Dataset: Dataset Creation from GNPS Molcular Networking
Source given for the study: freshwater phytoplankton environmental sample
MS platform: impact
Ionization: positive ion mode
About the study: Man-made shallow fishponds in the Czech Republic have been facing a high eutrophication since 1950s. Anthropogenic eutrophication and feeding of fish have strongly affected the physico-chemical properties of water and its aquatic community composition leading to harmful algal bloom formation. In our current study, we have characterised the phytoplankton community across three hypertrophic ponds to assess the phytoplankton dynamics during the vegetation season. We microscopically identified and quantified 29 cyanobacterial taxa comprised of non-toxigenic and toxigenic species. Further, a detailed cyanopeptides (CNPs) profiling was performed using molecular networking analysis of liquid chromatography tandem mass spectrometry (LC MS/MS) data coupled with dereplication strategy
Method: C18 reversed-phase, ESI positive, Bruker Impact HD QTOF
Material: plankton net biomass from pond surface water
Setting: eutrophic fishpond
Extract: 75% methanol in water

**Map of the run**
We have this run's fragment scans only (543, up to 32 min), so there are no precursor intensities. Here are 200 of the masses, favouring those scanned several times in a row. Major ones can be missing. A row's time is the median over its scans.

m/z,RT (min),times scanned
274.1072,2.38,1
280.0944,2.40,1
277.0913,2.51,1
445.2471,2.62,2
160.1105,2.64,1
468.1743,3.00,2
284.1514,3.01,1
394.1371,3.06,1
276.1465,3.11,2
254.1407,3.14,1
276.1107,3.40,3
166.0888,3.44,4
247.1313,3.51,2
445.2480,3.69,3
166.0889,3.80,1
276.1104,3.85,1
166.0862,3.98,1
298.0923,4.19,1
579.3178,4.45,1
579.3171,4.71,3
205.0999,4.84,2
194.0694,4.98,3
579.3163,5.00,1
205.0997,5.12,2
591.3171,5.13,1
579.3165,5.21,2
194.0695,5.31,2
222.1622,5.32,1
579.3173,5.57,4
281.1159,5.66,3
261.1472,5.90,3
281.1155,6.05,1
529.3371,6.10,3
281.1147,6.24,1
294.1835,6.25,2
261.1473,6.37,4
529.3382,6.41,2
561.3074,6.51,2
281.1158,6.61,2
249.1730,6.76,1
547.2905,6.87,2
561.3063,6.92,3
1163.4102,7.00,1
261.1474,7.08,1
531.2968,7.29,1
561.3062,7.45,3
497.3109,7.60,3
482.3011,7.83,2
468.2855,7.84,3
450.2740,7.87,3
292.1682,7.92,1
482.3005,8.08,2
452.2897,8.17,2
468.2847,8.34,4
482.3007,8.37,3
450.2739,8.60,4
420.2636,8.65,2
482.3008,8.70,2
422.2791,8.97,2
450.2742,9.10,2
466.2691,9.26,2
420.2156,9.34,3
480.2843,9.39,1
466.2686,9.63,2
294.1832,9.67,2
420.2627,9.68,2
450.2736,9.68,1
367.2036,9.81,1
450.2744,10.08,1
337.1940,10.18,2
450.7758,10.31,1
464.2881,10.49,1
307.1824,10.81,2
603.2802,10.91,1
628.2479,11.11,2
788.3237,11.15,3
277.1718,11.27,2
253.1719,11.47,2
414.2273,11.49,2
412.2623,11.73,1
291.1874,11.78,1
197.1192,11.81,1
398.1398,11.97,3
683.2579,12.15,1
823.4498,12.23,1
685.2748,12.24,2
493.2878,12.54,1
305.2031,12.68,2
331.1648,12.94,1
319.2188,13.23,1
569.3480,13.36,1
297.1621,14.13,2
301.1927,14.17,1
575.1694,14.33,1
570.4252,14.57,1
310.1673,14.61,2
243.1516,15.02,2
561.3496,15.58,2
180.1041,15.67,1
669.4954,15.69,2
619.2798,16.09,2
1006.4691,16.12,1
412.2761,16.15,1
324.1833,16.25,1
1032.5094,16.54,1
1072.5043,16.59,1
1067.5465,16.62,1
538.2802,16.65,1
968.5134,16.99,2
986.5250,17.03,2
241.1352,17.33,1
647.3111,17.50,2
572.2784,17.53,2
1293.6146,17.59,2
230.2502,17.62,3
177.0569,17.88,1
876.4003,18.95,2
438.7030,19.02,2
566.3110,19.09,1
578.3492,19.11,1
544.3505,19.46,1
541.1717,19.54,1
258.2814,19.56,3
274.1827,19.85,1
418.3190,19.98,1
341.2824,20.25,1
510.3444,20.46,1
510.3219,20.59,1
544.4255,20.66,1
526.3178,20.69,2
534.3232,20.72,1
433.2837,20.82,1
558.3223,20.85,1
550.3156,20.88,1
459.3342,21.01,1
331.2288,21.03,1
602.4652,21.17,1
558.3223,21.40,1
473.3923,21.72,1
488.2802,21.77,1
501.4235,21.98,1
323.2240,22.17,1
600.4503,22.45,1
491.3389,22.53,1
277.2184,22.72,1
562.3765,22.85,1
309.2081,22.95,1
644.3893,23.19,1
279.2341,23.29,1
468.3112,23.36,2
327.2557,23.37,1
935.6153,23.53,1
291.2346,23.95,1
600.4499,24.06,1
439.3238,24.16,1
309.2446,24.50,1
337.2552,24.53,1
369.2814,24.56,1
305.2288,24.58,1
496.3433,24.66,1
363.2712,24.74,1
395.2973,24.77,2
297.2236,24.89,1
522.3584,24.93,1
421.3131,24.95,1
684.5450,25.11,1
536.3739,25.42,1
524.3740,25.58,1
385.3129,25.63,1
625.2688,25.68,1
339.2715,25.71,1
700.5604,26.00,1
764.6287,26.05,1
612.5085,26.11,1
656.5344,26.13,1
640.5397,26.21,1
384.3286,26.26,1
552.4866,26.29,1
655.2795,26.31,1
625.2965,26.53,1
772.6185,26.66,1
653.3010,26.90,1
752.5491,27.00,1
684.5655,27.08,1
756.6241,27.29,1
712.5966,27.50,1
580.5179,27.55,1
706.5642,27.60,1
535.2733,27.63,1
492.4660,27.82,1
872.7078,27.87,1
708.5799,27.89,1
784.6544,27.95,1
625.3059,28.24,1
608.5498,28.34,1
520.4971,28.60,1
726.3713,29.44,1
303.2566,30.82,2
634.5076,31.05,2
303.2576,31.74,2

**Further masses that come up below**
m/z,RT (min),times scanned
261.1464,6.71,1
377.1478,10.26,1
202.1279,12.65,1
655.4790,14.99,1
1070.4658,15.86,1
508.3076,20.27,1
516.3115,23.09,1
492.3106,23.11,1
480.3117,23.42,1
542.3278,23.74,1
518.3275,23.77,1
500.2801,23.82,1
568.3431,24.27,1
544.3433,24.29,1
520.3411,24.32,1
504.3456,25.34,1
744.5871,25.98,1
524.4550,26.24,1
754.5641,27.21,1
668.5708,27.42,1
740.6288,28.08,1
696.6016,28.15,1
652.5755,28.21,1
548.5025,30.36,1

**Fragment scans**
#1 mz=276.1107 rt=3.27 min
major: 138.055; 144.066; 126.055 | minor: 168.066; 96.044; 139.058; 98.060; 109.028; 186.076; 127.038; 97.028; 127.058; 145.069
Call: [M+H-H2O]+ of C11H19NO8, probably N-Acetylmuramic Acid, CC(=O)NC1C(O)OC(CO)C(O)C1OC(C)C(=O)O. Estimated probability 0.77. Likely class: Organooxygen compounds.
Assigned peaks:
  96.044 C5H6NO+
  98.060 C5H8NO+
  109.028 C6H5O2+
  126.055 C6H8NO2+
  138.055 C7H8NO2+
  144.066 C6H10NO3+
  168.066 C8H10NO3+
  186.076 C8H12NO4+ (C3H6O3 lost)
Candidates, with the chance of each:
  0.77 N-Acetylmuramic Acid, CC(=O)NC1C(O)OC(CO)C(O)C1OC(C)C(=O)O as [M+H-H2O]+
  0.13 CC(O)=NC1C2OCC(O2)C(O)C1OC(C)C(=O)O as [M+H]+
  0.10 something else

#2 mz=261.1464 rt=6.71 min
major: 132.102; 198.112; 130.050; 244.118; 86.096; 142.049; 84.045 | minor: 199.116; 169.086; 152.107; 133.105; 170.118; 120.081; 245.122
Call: Tentatively gamma-Glutamylleucine, CC(C)CC(NC(=O)CCC(N)C(=O)O)C(=O)O or a related isomer (C11H20N2O5, [M+H]+). Estimated probability 0.53. Likely class: Carboxylic acids and derivatives.
Assigned peaks:
  84.045 C4H6NO+
  86.096 C5H12N+
  120.081 C8H10N+
  130.050 C5H8NO3+
  132.102 C6H14NO2+
  142.049 C6H8NO3+
  152.107 C9H14NO+
  169.086 C9H13O3+ (C2H8N2O2 lost)
  170.118 C9H16NO2+ (C2H5NO3 lost)
  198.112 C10H16NO3+ (CH5NO2 lost)
  244.118 C11H18NO5+ (NH3 lost)

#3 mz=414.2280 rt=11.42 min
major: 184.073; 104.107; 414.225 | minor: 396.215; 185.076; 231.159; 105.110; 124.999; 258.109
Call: Tentatively the lipid LPC 9:0;O (C17H36NO8P, [M+H]+). Estimated probability 0.85.
Assigned peaks:
  104.107 C5H14NO+
  184.073 C5H15NO4P+
  231.159 C12H23O4+
  396.215 C17H35NO7P+ (H2O lost)
  414.225 precursor

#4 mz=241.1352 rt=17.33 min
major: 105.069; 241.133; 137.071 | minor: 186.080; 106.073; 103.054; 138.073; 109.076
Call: Likely Benmoxin, CC(NNC(=O)c1ccccc1)c1ccccc1 or a close isomer (C15H16N2O, [M+H]+). Estimated probability 0.74.
Assigned peaks:
  103.054 C8H7+
  105.069 C8H9+
  137.071 C7H9N2O+
  241.133 precursor
Candidates for C15H16N2O [M+H]+, with the chance of each:
  0.32 Benmoxin, CC(NNC(=O)c1ccccc1)c1ccccc1
  0.68 something else

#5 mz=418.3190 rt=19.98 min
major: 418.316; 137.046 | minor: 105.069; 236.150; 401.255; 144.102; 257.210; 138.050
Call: LDGTS 12:0, C22H43NO6, [M+H]+; lyso-DGTS or lyso-DGTA betaine lipid by its class-specific fragments.
Assigned peaks:
  105.069 C8H9+
  144.102 C7H14NO2+
  236.150 C10H22NO5+
  257.210 C15H29O3+
  418.316 precursor

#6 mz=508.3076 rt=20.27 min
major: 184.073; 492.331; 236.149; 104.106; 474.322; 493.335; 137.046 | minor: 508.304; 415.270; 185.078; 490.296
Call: Tentatively the lipid LPC 16:2;O (C24H46NO8P, [M+H]+). Estimated probability 0.79.
Assigned peaks:
  104.106 C5H14NO+
  184.073 C5H15NO4P+
  236.149 C10H22NO5+
  508.304 precursor

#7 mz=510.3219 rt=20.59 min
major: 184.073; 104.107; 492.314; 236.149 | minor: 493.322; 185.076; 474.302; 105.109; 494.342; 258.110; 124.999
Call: Tentatively the lipid LPC 16:1;O (C24H48NO8P, [M+H]+). Estimated probability 0.94.
Assigned peaks:
  104.107 C5H14NO+
  184.073 C5H15NO4P+
  236.149 C10H22NO5+

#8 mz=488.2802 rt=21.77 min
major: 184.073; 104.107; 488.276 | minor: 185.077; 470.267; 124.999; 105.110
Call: lysophosphatidylcholine; LPC 16:4; C24H42NO7P; [M+H]+.
Assigned peaks:
  104.107 C5H14NO+
  184.073 C5H15NO4P+
  470.267 C24H41NO6P+ (H2O lost)
  488.276 precursor

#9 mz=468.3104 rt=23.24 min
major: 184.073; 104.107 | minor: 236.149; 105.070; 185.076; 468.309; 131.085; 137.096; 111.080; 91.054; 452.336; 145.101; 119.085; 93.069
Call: LPC 14:0, C22H46NO7P, [M+H]+; lysophosphatidylcholine by its class-specific fragments.
Assigned peaks:
  104.107 C5H14NO+
  105.070 C8H9+
  131.085 C10H11+
  184.073 C5H15NO4P+
  468.309 precursor

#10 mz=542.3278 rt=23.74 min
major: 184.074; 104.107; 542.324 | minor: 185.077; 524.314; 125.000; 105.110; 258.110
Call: Fragments are those of a lysophosphatidylcholine. Mass fits LPC 20:5, C28H48NO7P, as [M+H]+.
Assigned peaks:
  104.107 C5H14NO+
  184.074 C5H15NO4P+
  524.314 C28H47NO6P+ (H2O lost)
  542.324 precursor

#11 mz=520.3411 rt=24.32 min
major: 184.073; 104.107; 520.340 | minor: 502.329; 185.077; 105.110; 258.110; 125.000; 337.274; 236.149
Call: [M+H]+ of LPC 18:2, C26H50NO7P (rule-based lipid annotation). The chain is known only by its carbons and double bonds.
Assigned peaks:
  104.107 C5H14NO+
  184.073 C5H15NO4P+
  502.329 C26H49NO6P+ (H2O lost)
  520.340 precursor

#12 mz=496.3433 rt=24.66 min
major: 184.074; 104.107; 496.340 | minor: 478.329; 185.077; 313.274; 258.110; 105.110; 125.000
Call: LPC 16:0, C24H50NO7P, [M+H]+; lysophosphatidylcholine by its class-specific fragments.
Assigned peaks:
  104.107 C5H14NO+
  184.074 C5H15NO4P+
  478.329 C24H49NO6P+ (H2O lost)
  496.340 precursor

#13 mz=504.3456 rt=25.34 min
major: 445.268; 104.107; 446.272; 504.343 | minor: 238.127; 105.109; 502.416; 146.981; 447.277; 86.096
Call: Tentatively the lipid LPC O-16:0 (C24H52NO6P, [M+Na]+). Estimated probability 0.63.
Assigned peaks:
  104.107 C5H14NO+
  445.268 C21H43NaO6P+ (C3H9N lost)
  504.343 precursor

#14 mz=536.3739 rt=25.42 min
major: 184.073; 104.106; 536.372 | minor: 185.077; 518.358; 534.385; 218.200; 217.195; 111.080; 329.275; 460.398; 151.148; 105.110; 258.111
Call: [M+H]+ of LPC 19:1, C27H54NO7P (rule-based lipid annotation). The chain is known only by its carbons and double bonds.
Assigned peaks:
  104.106 C5H14NO+
  184.073 C5H15NO4P+
  217.195 C16H25+
  518.358 C27H53NO6P+ (H2O lost)
  536.372 precursor

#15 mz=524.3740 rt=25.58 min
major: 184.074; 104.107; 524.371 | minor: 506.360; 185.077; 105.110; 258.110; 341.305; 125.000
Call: Fragments are those of a lysophosphatidylcholine. Mass fits LPC 18:0, C26H54NO7P, as [M+H]+.
Assigned peaks:
  104.107 C5H14NO+
  184.074 C5H15NO4P+
  506.360 C26H53NO6P+ (H2O lost)
  524.371 precursor

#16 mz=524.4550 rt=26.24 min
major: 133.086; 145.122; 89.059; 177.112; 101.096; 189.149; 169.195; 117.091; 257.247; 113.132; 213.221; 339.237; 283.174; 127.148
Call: Tentatively CCCCCCCCCCCCOCCOCCOCCOCCOCCOCCOCCCC or a related isomer (C28H58O7, [M+NH4]+). Estimated probability 0.62.
Assigned peaks:
  101.096 C6H13O+
  113.132 C8H17+
  117.091 C6H13O2+
  127.148 C9H19+
  145.122 C8H17O2+
  169.195 C12H25+
  189.149 C10H21O3+
  213.221 C14H29O+
  257.247 C16H33O2+
  283.174 C12H27O7+
  339.237 C16H35O7+

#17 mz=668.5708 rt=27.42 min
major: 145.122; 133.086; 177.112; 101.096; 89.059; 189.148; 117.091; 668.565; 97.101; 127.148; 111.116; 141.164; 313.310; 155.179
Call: Tentatively CCCCCCCCCCCCCCCCOCCOCCOCCOCCOCCOCCOCCOCCOCCCC or a related isomer (C36H74O9, [M+NH4]+). Estimated probability 0.51. Likely class: Organooxygen compounds.
Assigned peaks:
  97.101 C7H13+
  101.096 C6H13O+
  111.116 C8H15+
  117.091 C6H13O2+
  127.148 C9H19+
  141.164 C10H21+
  145.122 C8H17O2+
  155.179 C11H23+
  189.148 C10H21O3+
  313.310 C20H41O2+
  668.565 precursor

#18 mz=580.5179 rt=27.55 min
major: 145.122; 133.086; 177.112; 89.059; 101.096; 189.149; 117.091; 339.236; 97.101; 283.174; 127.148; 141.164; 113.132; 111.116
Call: Likely CCCCCCCCCCCCCCCCOCCOCCOCCOCCOCCOCCOCCCC or a close isomer (C32H66O7, [M+NH4]+). Estimated probability 0.71.
Assigned peaks:
  97.101 C7H13+
  101.096 C6H13O+
  111.116 C8H15+
  113.132 C8H17+
  117.091 C6H13O2+
  127.148 C9H19+
  141.164 C10H21+
  145.122 C8H17O2+
  189.149 C10H21O3+
  283.174 C12H27O7+
  339.236 C16H35O7+

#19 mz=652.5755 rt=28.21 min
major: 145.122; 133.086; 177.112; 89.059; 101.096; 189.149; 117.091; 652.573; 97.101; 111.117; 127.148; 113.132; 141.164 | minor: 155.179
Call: Tentatively CCCCCCCCCCCCCCCCCCOCCOCCOCCOCCOCCOCCOCCOCCCC or a related isomer (C36H74O8, [M+NH4]+). Estimated probability 0.51. Likely class: Organooxygen compounds.
Assigned peaks:
  97.101 C7H13+
  101.096 C6H13O+
  111.117 C8H15+
  113.132 C8H17+
  117.091 C6H13O2+
  127.148 C9H19+
  141.164 C10H21+
  145.122 C8H17O2+
  155.179 C11H23+
  189.149 C10H21O3+
  652.573 precursor

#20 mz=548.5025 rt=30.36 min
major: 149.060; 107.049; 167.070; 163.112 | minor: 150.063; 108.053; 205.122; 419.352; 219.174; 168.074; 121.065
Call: Likely Irganox 1076, CCCCCCCCCCCCCCCCCCOC(=O)CCc1cc(C(C)(C)C)c(O)c(C(C)(C)C)c1 or a close isomer (C35H62O3, [M+NH4]+). Estimated probability 0.81.
Assigned peaks:
  107.049 C7H7O+
  149.060 C9H9O2+
  163.112 C11H15O+
  167.070 C9H11O3+

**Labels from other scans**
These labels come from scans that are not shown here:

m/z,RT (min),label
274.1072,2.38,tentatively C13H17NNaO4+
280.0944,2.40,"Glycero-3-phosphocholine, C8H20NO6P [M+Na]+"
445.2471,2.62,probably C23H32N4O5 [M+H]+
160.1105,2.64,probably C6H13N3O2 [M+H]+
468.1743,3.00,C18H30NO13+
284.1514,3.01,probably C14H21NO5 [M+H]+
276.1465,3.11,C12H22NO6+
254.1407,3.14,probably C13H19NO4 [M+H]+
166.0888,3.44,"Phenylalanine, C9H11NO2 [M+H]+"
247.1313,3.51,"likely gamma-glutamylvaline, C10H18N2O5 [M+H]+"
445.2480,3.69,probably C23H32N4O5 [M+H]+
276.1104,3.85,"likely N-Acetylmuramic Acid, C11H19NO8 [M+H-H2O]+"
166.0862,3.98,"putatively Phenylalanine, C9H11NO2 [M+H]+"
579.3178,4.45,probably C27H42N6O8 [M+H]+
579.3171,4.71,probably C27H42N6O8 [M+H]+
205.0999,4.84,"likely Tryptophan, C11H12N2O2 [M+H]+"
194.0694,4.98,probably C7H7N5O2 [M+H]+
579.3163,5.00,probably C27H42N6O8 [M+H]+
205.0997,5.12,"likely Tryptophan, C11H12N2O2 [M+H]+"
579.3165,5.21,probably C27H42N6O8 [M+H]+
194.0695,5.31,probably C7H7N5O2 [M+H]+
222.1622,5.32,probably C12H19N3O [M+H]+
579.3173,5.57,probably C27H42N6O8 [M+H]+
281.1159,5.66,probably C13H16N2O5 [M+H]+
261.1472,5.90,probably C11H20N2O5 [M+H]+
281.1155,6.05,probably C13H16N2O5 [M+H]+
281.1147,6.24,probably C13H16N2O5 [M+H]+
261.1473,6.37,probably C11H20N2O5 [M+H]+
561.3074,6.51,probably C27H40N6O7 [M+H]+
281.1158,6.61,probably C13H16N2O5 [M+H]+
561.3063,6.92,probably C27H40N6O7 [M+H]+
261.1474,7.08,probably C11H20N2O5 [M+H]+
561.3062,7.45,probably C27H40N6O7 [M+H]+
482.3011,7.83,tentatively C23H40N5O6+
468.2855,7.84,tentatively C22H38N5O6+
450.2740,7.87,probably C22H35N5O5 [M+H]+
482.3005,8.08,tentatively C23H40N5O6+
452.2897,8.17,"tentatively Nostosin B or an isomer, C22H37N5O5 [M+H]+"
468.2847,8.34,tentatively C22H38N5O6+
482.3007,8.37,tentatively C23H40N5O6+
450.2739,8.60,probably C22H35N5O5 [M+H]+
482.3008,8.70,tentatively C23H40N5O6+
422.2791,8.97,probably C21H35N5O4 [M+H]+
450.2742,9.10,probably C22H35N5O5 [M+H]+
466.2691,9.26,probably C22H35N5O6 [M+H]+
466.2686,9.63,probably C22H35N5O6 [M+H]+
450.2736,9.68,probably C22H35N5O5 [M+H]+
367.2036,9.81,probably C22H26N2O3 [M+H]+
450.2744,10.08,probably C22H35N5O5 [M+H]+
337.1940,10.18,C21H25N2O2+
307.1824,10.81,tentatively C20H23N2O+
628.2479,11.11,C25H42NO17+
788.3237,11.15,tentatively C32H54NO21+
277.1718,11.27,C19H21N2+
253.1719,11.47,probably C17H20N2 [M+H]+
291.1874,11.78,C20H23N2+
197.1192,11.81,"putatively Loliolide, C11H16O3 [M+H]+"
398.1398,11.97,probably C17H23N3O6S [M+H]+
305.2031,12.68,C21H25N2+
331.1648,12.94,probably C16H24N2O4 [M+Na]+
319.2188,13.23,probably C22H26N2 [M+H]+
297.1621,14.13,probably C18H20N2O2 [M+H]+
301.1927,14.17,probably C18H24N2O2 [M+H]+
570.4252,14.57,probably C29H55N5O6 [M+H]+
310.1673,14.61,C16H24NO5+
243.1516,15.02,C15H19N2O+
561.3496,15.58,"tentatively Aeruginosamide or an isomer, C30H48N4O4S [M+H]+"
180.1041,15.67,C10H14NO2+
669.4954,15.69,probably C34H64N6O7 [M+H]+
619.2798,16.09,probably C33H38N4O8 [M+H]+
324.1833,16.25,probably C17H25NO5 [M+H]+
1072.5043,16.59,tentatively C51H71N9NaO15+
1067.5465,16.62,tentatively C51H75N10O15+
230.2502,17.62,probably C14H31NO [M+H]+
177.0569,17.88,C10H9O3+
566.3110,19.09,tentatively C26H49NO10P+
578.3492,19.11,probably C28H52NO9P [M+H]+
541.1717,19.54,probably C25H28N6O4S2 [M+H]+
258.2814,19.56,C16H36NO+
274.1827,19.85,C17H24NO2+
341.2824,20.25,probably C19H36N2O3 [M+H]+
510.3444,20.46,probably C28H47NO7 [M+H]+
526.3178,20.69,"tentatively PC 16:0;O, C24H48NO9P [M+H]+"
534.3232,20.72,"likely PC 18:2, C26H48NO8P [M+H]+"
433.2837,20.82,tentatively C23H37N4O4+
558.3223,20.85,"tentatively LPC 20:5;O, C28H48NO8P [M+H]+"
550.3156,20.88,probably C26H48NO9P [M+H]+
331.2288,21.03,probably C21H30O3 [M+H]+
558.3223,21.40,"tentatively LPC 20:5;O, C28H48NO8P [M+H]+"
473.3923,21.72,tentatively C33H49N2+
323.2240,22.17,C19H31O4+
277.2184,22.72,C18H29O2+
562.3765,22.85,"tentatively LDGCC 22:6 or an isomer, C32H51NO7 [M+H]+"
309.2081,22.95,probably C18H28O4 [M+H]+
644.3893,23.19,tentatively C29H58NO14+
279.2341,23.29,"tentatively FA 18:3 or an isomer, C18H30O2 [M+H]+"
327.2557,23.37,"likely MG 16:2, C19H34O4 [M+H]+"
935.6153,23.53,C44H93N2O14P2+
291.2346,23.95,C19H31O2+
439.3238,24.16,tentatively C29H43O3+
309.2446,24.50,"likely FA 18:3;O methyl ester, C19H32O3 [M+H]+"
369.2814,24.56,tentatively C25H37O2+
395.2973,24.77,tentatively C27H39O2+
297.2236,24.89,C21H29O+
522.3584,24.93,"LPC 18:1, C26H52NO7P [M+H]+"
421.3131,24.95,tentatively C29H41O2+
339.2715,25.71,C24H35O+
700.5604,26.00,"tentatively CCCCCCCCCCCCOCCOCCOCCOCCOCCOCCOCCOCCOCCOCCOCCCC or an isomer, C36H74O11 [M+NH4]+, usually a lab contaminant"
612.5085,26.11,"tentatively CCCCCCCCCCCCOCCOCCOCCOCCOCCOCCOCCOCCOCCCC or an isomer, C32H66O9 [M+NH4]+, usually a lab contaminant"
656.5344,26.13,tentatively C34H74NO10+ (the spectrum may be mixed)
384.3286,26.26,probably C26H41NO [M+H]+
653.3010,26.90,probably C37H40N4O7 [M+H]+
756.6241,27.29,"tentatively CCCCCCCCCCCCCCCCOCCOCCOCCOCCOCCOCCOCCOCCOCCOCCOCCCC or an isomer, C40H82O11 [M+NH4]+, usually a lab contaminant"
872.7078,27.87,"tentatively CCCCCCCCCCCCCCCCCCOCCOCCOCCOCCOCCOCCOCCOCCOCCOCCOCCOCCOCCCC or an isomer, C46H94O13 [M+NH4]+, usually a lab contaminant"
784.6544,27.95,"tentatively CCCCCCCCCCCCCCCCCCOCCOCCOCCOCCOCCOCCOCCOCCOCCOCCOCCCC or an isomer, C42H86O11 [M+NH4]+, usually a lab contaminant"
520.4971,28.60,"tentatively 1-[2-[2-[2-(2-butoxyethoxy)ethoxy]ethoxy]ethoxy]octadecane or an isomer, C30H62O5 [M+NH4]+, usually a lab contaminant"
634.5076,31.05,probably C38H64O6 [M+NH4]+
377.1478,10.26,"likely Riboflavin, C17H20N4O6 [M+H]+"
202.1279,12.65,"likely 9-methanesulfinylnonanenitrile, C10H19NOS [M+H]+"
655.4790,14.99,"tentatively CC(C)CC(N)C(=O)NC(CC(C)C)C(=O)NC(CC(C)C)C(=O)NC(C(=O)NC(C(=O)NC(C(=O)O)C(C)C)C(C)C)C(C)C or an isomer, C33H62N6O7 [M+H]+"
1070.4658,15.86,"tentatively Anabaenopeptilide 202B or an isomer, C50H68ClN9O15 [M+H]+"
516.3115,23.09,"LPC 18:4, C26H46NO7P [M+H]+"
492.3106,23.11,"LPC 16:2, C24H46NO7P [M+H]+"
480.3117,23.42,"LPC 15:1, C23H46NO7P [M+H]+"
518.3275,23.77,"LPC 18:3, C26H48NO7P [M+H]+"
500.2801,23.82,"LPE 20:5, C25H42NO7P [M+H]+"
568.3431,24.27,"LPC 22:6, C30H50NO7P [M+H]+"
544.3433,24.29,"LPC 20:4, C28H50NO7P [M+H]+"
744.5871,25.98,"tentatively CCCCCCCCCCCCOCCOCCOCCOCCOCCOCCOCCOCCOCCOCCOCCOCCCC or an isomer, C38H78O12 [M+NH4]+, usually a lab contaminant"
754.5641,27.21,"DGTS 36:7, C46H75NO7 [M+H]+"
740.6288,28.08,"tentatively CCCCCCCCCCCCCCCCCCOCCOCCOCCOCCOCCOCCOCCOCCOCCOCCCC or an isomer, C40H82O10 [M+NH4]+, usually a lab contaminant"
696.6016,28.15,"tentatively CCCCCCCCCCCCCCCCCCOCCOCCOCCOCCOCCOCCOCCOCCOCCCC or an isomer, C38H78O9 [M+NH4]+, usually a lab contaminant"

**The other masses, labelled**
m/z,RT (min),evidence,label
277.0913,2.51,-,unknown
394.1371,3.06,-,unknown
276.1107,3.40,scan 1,"likely N-Acetylmuramic Acid, C11H19NO8 [M+H-H2O]+"
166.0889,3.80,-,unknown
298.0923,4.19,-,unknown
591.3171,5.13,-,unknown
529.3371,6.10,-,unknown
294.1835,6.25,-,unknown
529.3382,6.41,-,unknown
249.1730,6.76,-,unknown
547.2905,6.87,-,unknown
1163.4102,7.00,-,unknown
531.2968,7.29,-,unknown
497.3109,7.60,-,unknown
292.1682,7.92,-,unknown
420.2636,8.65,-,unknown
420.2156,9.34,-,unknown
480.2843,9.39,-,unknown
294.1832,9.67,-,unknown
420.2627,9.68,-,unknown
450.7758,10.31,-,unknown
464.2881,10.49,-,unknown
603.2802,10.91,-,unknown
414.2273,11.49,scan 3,"tentatively LPC 9:0;O, C17H36NO8P [M+H]+"
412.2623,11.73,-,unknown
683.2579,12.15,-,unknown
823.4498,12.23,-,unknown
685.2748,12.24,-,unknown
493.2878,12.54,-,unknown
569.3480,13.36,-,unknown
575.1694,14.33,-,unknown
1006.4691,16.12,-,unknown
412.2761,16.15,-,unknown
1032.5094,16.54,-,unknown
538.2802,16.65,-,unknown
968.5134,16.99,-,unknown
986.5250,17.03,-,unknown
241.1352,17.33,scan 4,"likely Benmoxin or an isomer, C15H16N2O [M+H]+"
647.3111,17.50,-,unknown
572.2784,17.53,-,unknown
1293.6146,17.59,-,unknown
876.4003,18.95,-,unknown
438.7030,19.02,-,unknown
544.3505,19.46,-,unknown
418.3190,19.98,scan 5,"LDGTS 12:0, C22H43NO6 [M+H]+"
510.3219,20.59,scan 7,"tentatively LPC 16:1;O, C24H48NO8P [M+H]+"
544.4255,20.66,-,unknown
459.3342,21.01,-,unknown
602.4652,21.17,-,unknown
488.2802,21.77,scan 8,"LPC 16:4, C24H42NO7P [M+H]+"
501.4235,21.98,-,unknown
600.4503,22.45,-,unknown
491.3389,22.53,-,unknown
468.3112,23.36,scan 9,"LPC 14:0, C22H46NO7P [M+H]+"
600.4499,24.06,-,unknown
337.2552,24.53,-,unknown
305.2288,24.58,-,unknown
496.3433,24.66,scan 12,"LPC 16:0, C24H50NO7P [M+H]+"
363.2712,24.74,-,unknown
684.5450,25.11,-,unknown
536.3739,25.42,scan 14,"LPC 19:1, C27H54NO7P [M+H]+"
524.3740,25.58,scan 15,"LPC 18:0, C26H54NO7P [M+H]+"
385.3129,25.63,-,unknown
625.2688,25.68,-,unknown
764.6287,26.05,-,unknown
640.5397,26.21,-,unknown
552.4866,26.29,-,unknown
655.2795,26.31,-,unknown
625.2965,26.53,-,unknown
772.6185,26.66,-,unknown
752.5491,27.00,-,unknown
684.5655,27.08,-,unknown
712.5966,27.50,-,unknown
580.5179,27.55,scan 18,"likely CCCCCCCCCCCCCCCCOCCOCCOCCOCCOCCOCCOCCCC or an isomer, C32H66O7 [M+NH4]+, usually a lab contaminant"
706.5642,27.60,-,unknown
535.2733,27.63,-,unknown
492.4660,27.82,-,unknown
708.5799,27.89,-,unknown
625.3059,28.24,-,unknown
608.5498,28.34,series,"probably a PEG-type polymer or detergent, one of a series 44.026 Da apart in neutral mass"
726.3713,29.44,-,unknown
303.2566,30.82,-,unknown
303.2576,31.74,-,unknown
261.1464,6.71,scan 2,"tentatively gamma-Glutamylleucine or an isomer, C11H20N2O5 [M+H]+"
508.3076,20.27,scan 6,"tentatively LPC 16:2;O, C24H46NO8P [M+H]+"
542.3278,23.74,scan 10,"LPC 20:5, C28H48NO7P [M+H]+"
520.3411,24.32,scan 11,"LPC 18:2, C26H50NO7P [M+H]+"
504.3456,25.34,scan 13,"tentatively LPC O-16:0, C24H52NO6P [M+Na]+"
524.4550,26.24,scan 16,"tentatively CCCCCCCCCCCCOCCOCCOCCOCCOCCOCCOCCCC or an isomer, C28H58O7 [M+NH4]+, usually a lab contaminant"
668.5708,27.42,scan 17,"tentatively CCCCCCCCCCCCCCCCOCCOCCOCCOCCOCCOCCOCCOCCOCCCC or an isomer, C36H74O9 [M+NH4]+, usually a lab contaminant"
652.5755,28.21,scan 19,"tentatively CCCCCCCCCCCCCCCCCCOCCOCCOCCOCCOCCOCCOCCOCCCC or an isomer, C36H74O8 [M+NH4]+, usually a lab contaminant"
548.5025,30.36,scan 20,"likely Irganox 1076 or an isomer, C35H62O3 [M+NH4]+, usually a lab contaminant"

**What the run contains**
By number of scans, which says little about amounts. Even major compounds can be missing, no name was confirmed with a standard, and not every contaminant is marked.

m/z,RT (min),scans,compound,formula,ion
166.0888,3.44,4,Phenylalanine,C9H11NO2,[M+H]+
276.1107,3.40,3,likely N-Acetylmuramic Acid,C11H19NO8,[M+H-H2O]+
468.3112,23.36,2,LPC 14:0,C22H46NO7P,[M+H]+
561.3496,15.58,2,tentatively Aeruginosamide or an isomer,C30H48N4O4S,[M+H]+
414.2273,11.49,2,tentatively LPC 9:0;O,C17H36NO8P,[M+H]+
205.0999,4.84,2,likely Tryptophan,C11H12N2O2,[M+H]+
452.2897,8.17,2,tentatively Nostosin B or an isomer,C22H37N5O5,[M+H]+
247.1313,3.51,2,likely gamma-glutamylvaline,C10H18N2O5,[M+H]+
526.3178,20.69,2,tentatively PC 16:0;O,C24H48NO9P,[M+H]+
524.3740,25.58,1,LPC 18:0,C26H54NO7P,[M+H]+
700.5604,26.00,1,"tentatively CCCCCCCCCCCCOCCOCCOCCOCCOCCOCCOCCOCCOCCOCCOCCCC or an isomer, usually a lab contaminant",C36H74O11,[M+NH4]+
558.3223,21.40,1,tentatively LPC 20:5;O,C28H48NO8P,[M+H]+
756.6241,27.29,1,"tentatively CCCCCCCCCCCCCCCCOCCOCCOCCOCCOCCOCCOCCOCCOCCOCCOCCCC or an isomer, usually a lab contaminant",C40H82O11,[M+NH4]+
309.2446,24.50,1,likely FA 18:3;O methyl ester,C19H32O3,[M+H]+
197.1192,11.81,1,putatively Loliolide,C11H16O3,[M+H]+
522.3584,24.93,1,LPC 18:1,C26H52NO7P,[M+H]+
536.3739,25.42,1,LPC 19:1,C27H54NO7P,[M+H]+
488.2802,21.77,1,LPC 16:4,C24H42NO7P,[M+H]+
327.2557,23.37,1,likely MG 16:2,C19H34O4,[M+H]+
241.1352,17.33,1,likely Benmoxin or an isomer,C15H16N2O,[M+H]+
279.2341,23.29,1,tentatively FA 18:3 or an isomer,C18H30O2,[M+H]+
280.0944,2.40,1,Glycero-3-phosphocholine,C8H20NO6P,[M+Na]+
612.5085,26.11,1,"tentatively CCCCCCCCCCCCOCCOCCOCCOCCOCCOCCOCCOCCOCCCC or an isomer, usually a lab contaminant",C32H66O9,[M+NH4]+
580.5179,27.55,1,"likely CCCCCCCCCCCCCCCCOCCOCCOCCOCCOCCOCCOCCCC or an isomer, usually a lab contaminant",C32H66O7,[M+NH4]+
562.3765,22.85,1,tentatively LDGCC 22:6 or an isomer,C32H51NO7,[M+H]+
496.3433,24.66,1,LPC 16:0,C24H50NO7P,[M+H]+
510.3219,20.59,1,tentatively LPC 16:1;O,C24H48NO8P,[M+H]+
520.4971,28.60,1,"tentatively 1-[2-[2-[2-(2-butoxyethoxy)ethoxy]ethoxy]ethoxy]octadecane or an isomer, usually a lab contaminant",C30H62O5,[M+NH4]+
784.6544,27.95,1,"tentatively CCCCCCCCCCCCCCCCCCOCCOCCOCCOCCOCCOCCOCCOCCOCCOCCOCCCC or an isomer, usually a lab contaminant",C42H86O11,[M+NH4]+
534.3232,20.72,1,likely PC 18:2,C26H48NO8P,[M+H]+
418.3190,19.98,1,LDGTS 12:0,C22H43NO6,[M+H]+
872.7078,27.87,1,"tentatively CCCCCCCCCCCCCCCCCCOCCOCCOCCOCCOCCOCCOCCOCCOCCOCCOCCOCCOCCCC or an isomer, usually a lab contaminant",C46H94O13,[M+NH4]+
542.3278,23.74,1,LPC 20:5,C28H48NO7P,[M+H]+
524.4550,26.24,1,"tentatively CCCCCCCCCCCCOCCOCCOCCOCCOCCOCCOCCCC or an isomer, usually a lab contaminant",C28H58O7,[M+NH4]+
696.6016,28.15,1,"tentatively CCCCCCCCCCCCCCCCCCOCCOCCOCCOCCOCCOCCOCCOCCOCCCC or an isomer, usually a lab contaminant",C38H78O9,[M+NH4]+
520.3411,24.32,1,LPC 18:2,C26H50NO7P,[M+H]+
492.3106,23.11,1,LPC 16:2,C24H46NO7P,[M+H]+
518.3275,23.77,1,LPC 18:3,C26H48NO7P,[M+H]+
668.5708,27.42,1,"tentatively CCCCCCCCCCCCCCCCOCCOCCOCCOCCOCCOCCOCCOCCOCCCC or an isomer, usually a lab contaminant",C36H74O9,[M+NH4]+
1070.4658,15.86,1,tentatively Anabaenopeptilide 202B or an isomer,C50H68ClN9O15,[M+H]+
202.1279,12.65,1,likely 9-methanesulfinylnonanenitrile,C10H19NOS,[M+H]+
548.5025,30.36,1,"likely Irganox 1076 or an isomer, usually a lab contaminant",C35H62O3,[M+NH4]+
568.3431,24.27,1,LPC 22:6,C30H50NO7P,[M+H]+
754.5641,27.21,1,DGTS 36:7,C46H75NO7,[M+H]+
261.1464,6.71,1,tentatively gamma-Glutamylleucine or an isomer,C11H20N2O5,[M+H]+
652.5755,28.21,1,"tentatively CCCCCCCCCCCCCCCCCCOCCOCCOCCOCCOCCOCCOCCOCCCC or an isomer, usually a lab contaminant",C36H74O8,[M+NH4]+
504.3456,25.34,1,tentatively LPC O-16:0,C24H52NO6P,[M+Na]+
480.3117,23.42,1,LPC 15:1,C23H46NO7P,[M+H]+
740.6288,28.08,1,"tentatively CCCCCCCCCCCCCCCCCCOCCOCCOCCOCCOCCOCCOCCOCCOCCOCCCC or an isomer, usually a lab contaminant",C40H82O10,[M+NH4]+
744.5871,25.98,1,"tentatively CCCCCCCCCCCCOCCOCCOCCOCCOCCOCCOCCOCCOCCOCCOCCOCCCC or an isomer, usually a lab contaminant",C38H78O12,[M+NH4]+
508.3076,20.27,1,tentatively LPC 16:2;O,C24H46NO8P,[M+H]+
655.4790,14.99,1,tentatively CC(C)CC(N)C(=O)NC(CC(C)C)C(=O)NC(CC(C)C)C(=O)NC(C(=O)NC(C(=O)NC(C(=O)O)C(C)C)C(C)C)C(C)C or an isomer,C33H62N6O7,[M+H]+
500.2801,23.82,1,LPE 20:5,C25H42NO7P,[M+H]+
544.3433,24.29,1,LPC 20:4,C28H50NO7P,[M+H]+
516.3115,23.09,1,LPC 18:4,C26H46NO7P,[M+H]+
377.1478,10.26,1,likely Riboflavin,C17H20N4O6,[M+H]+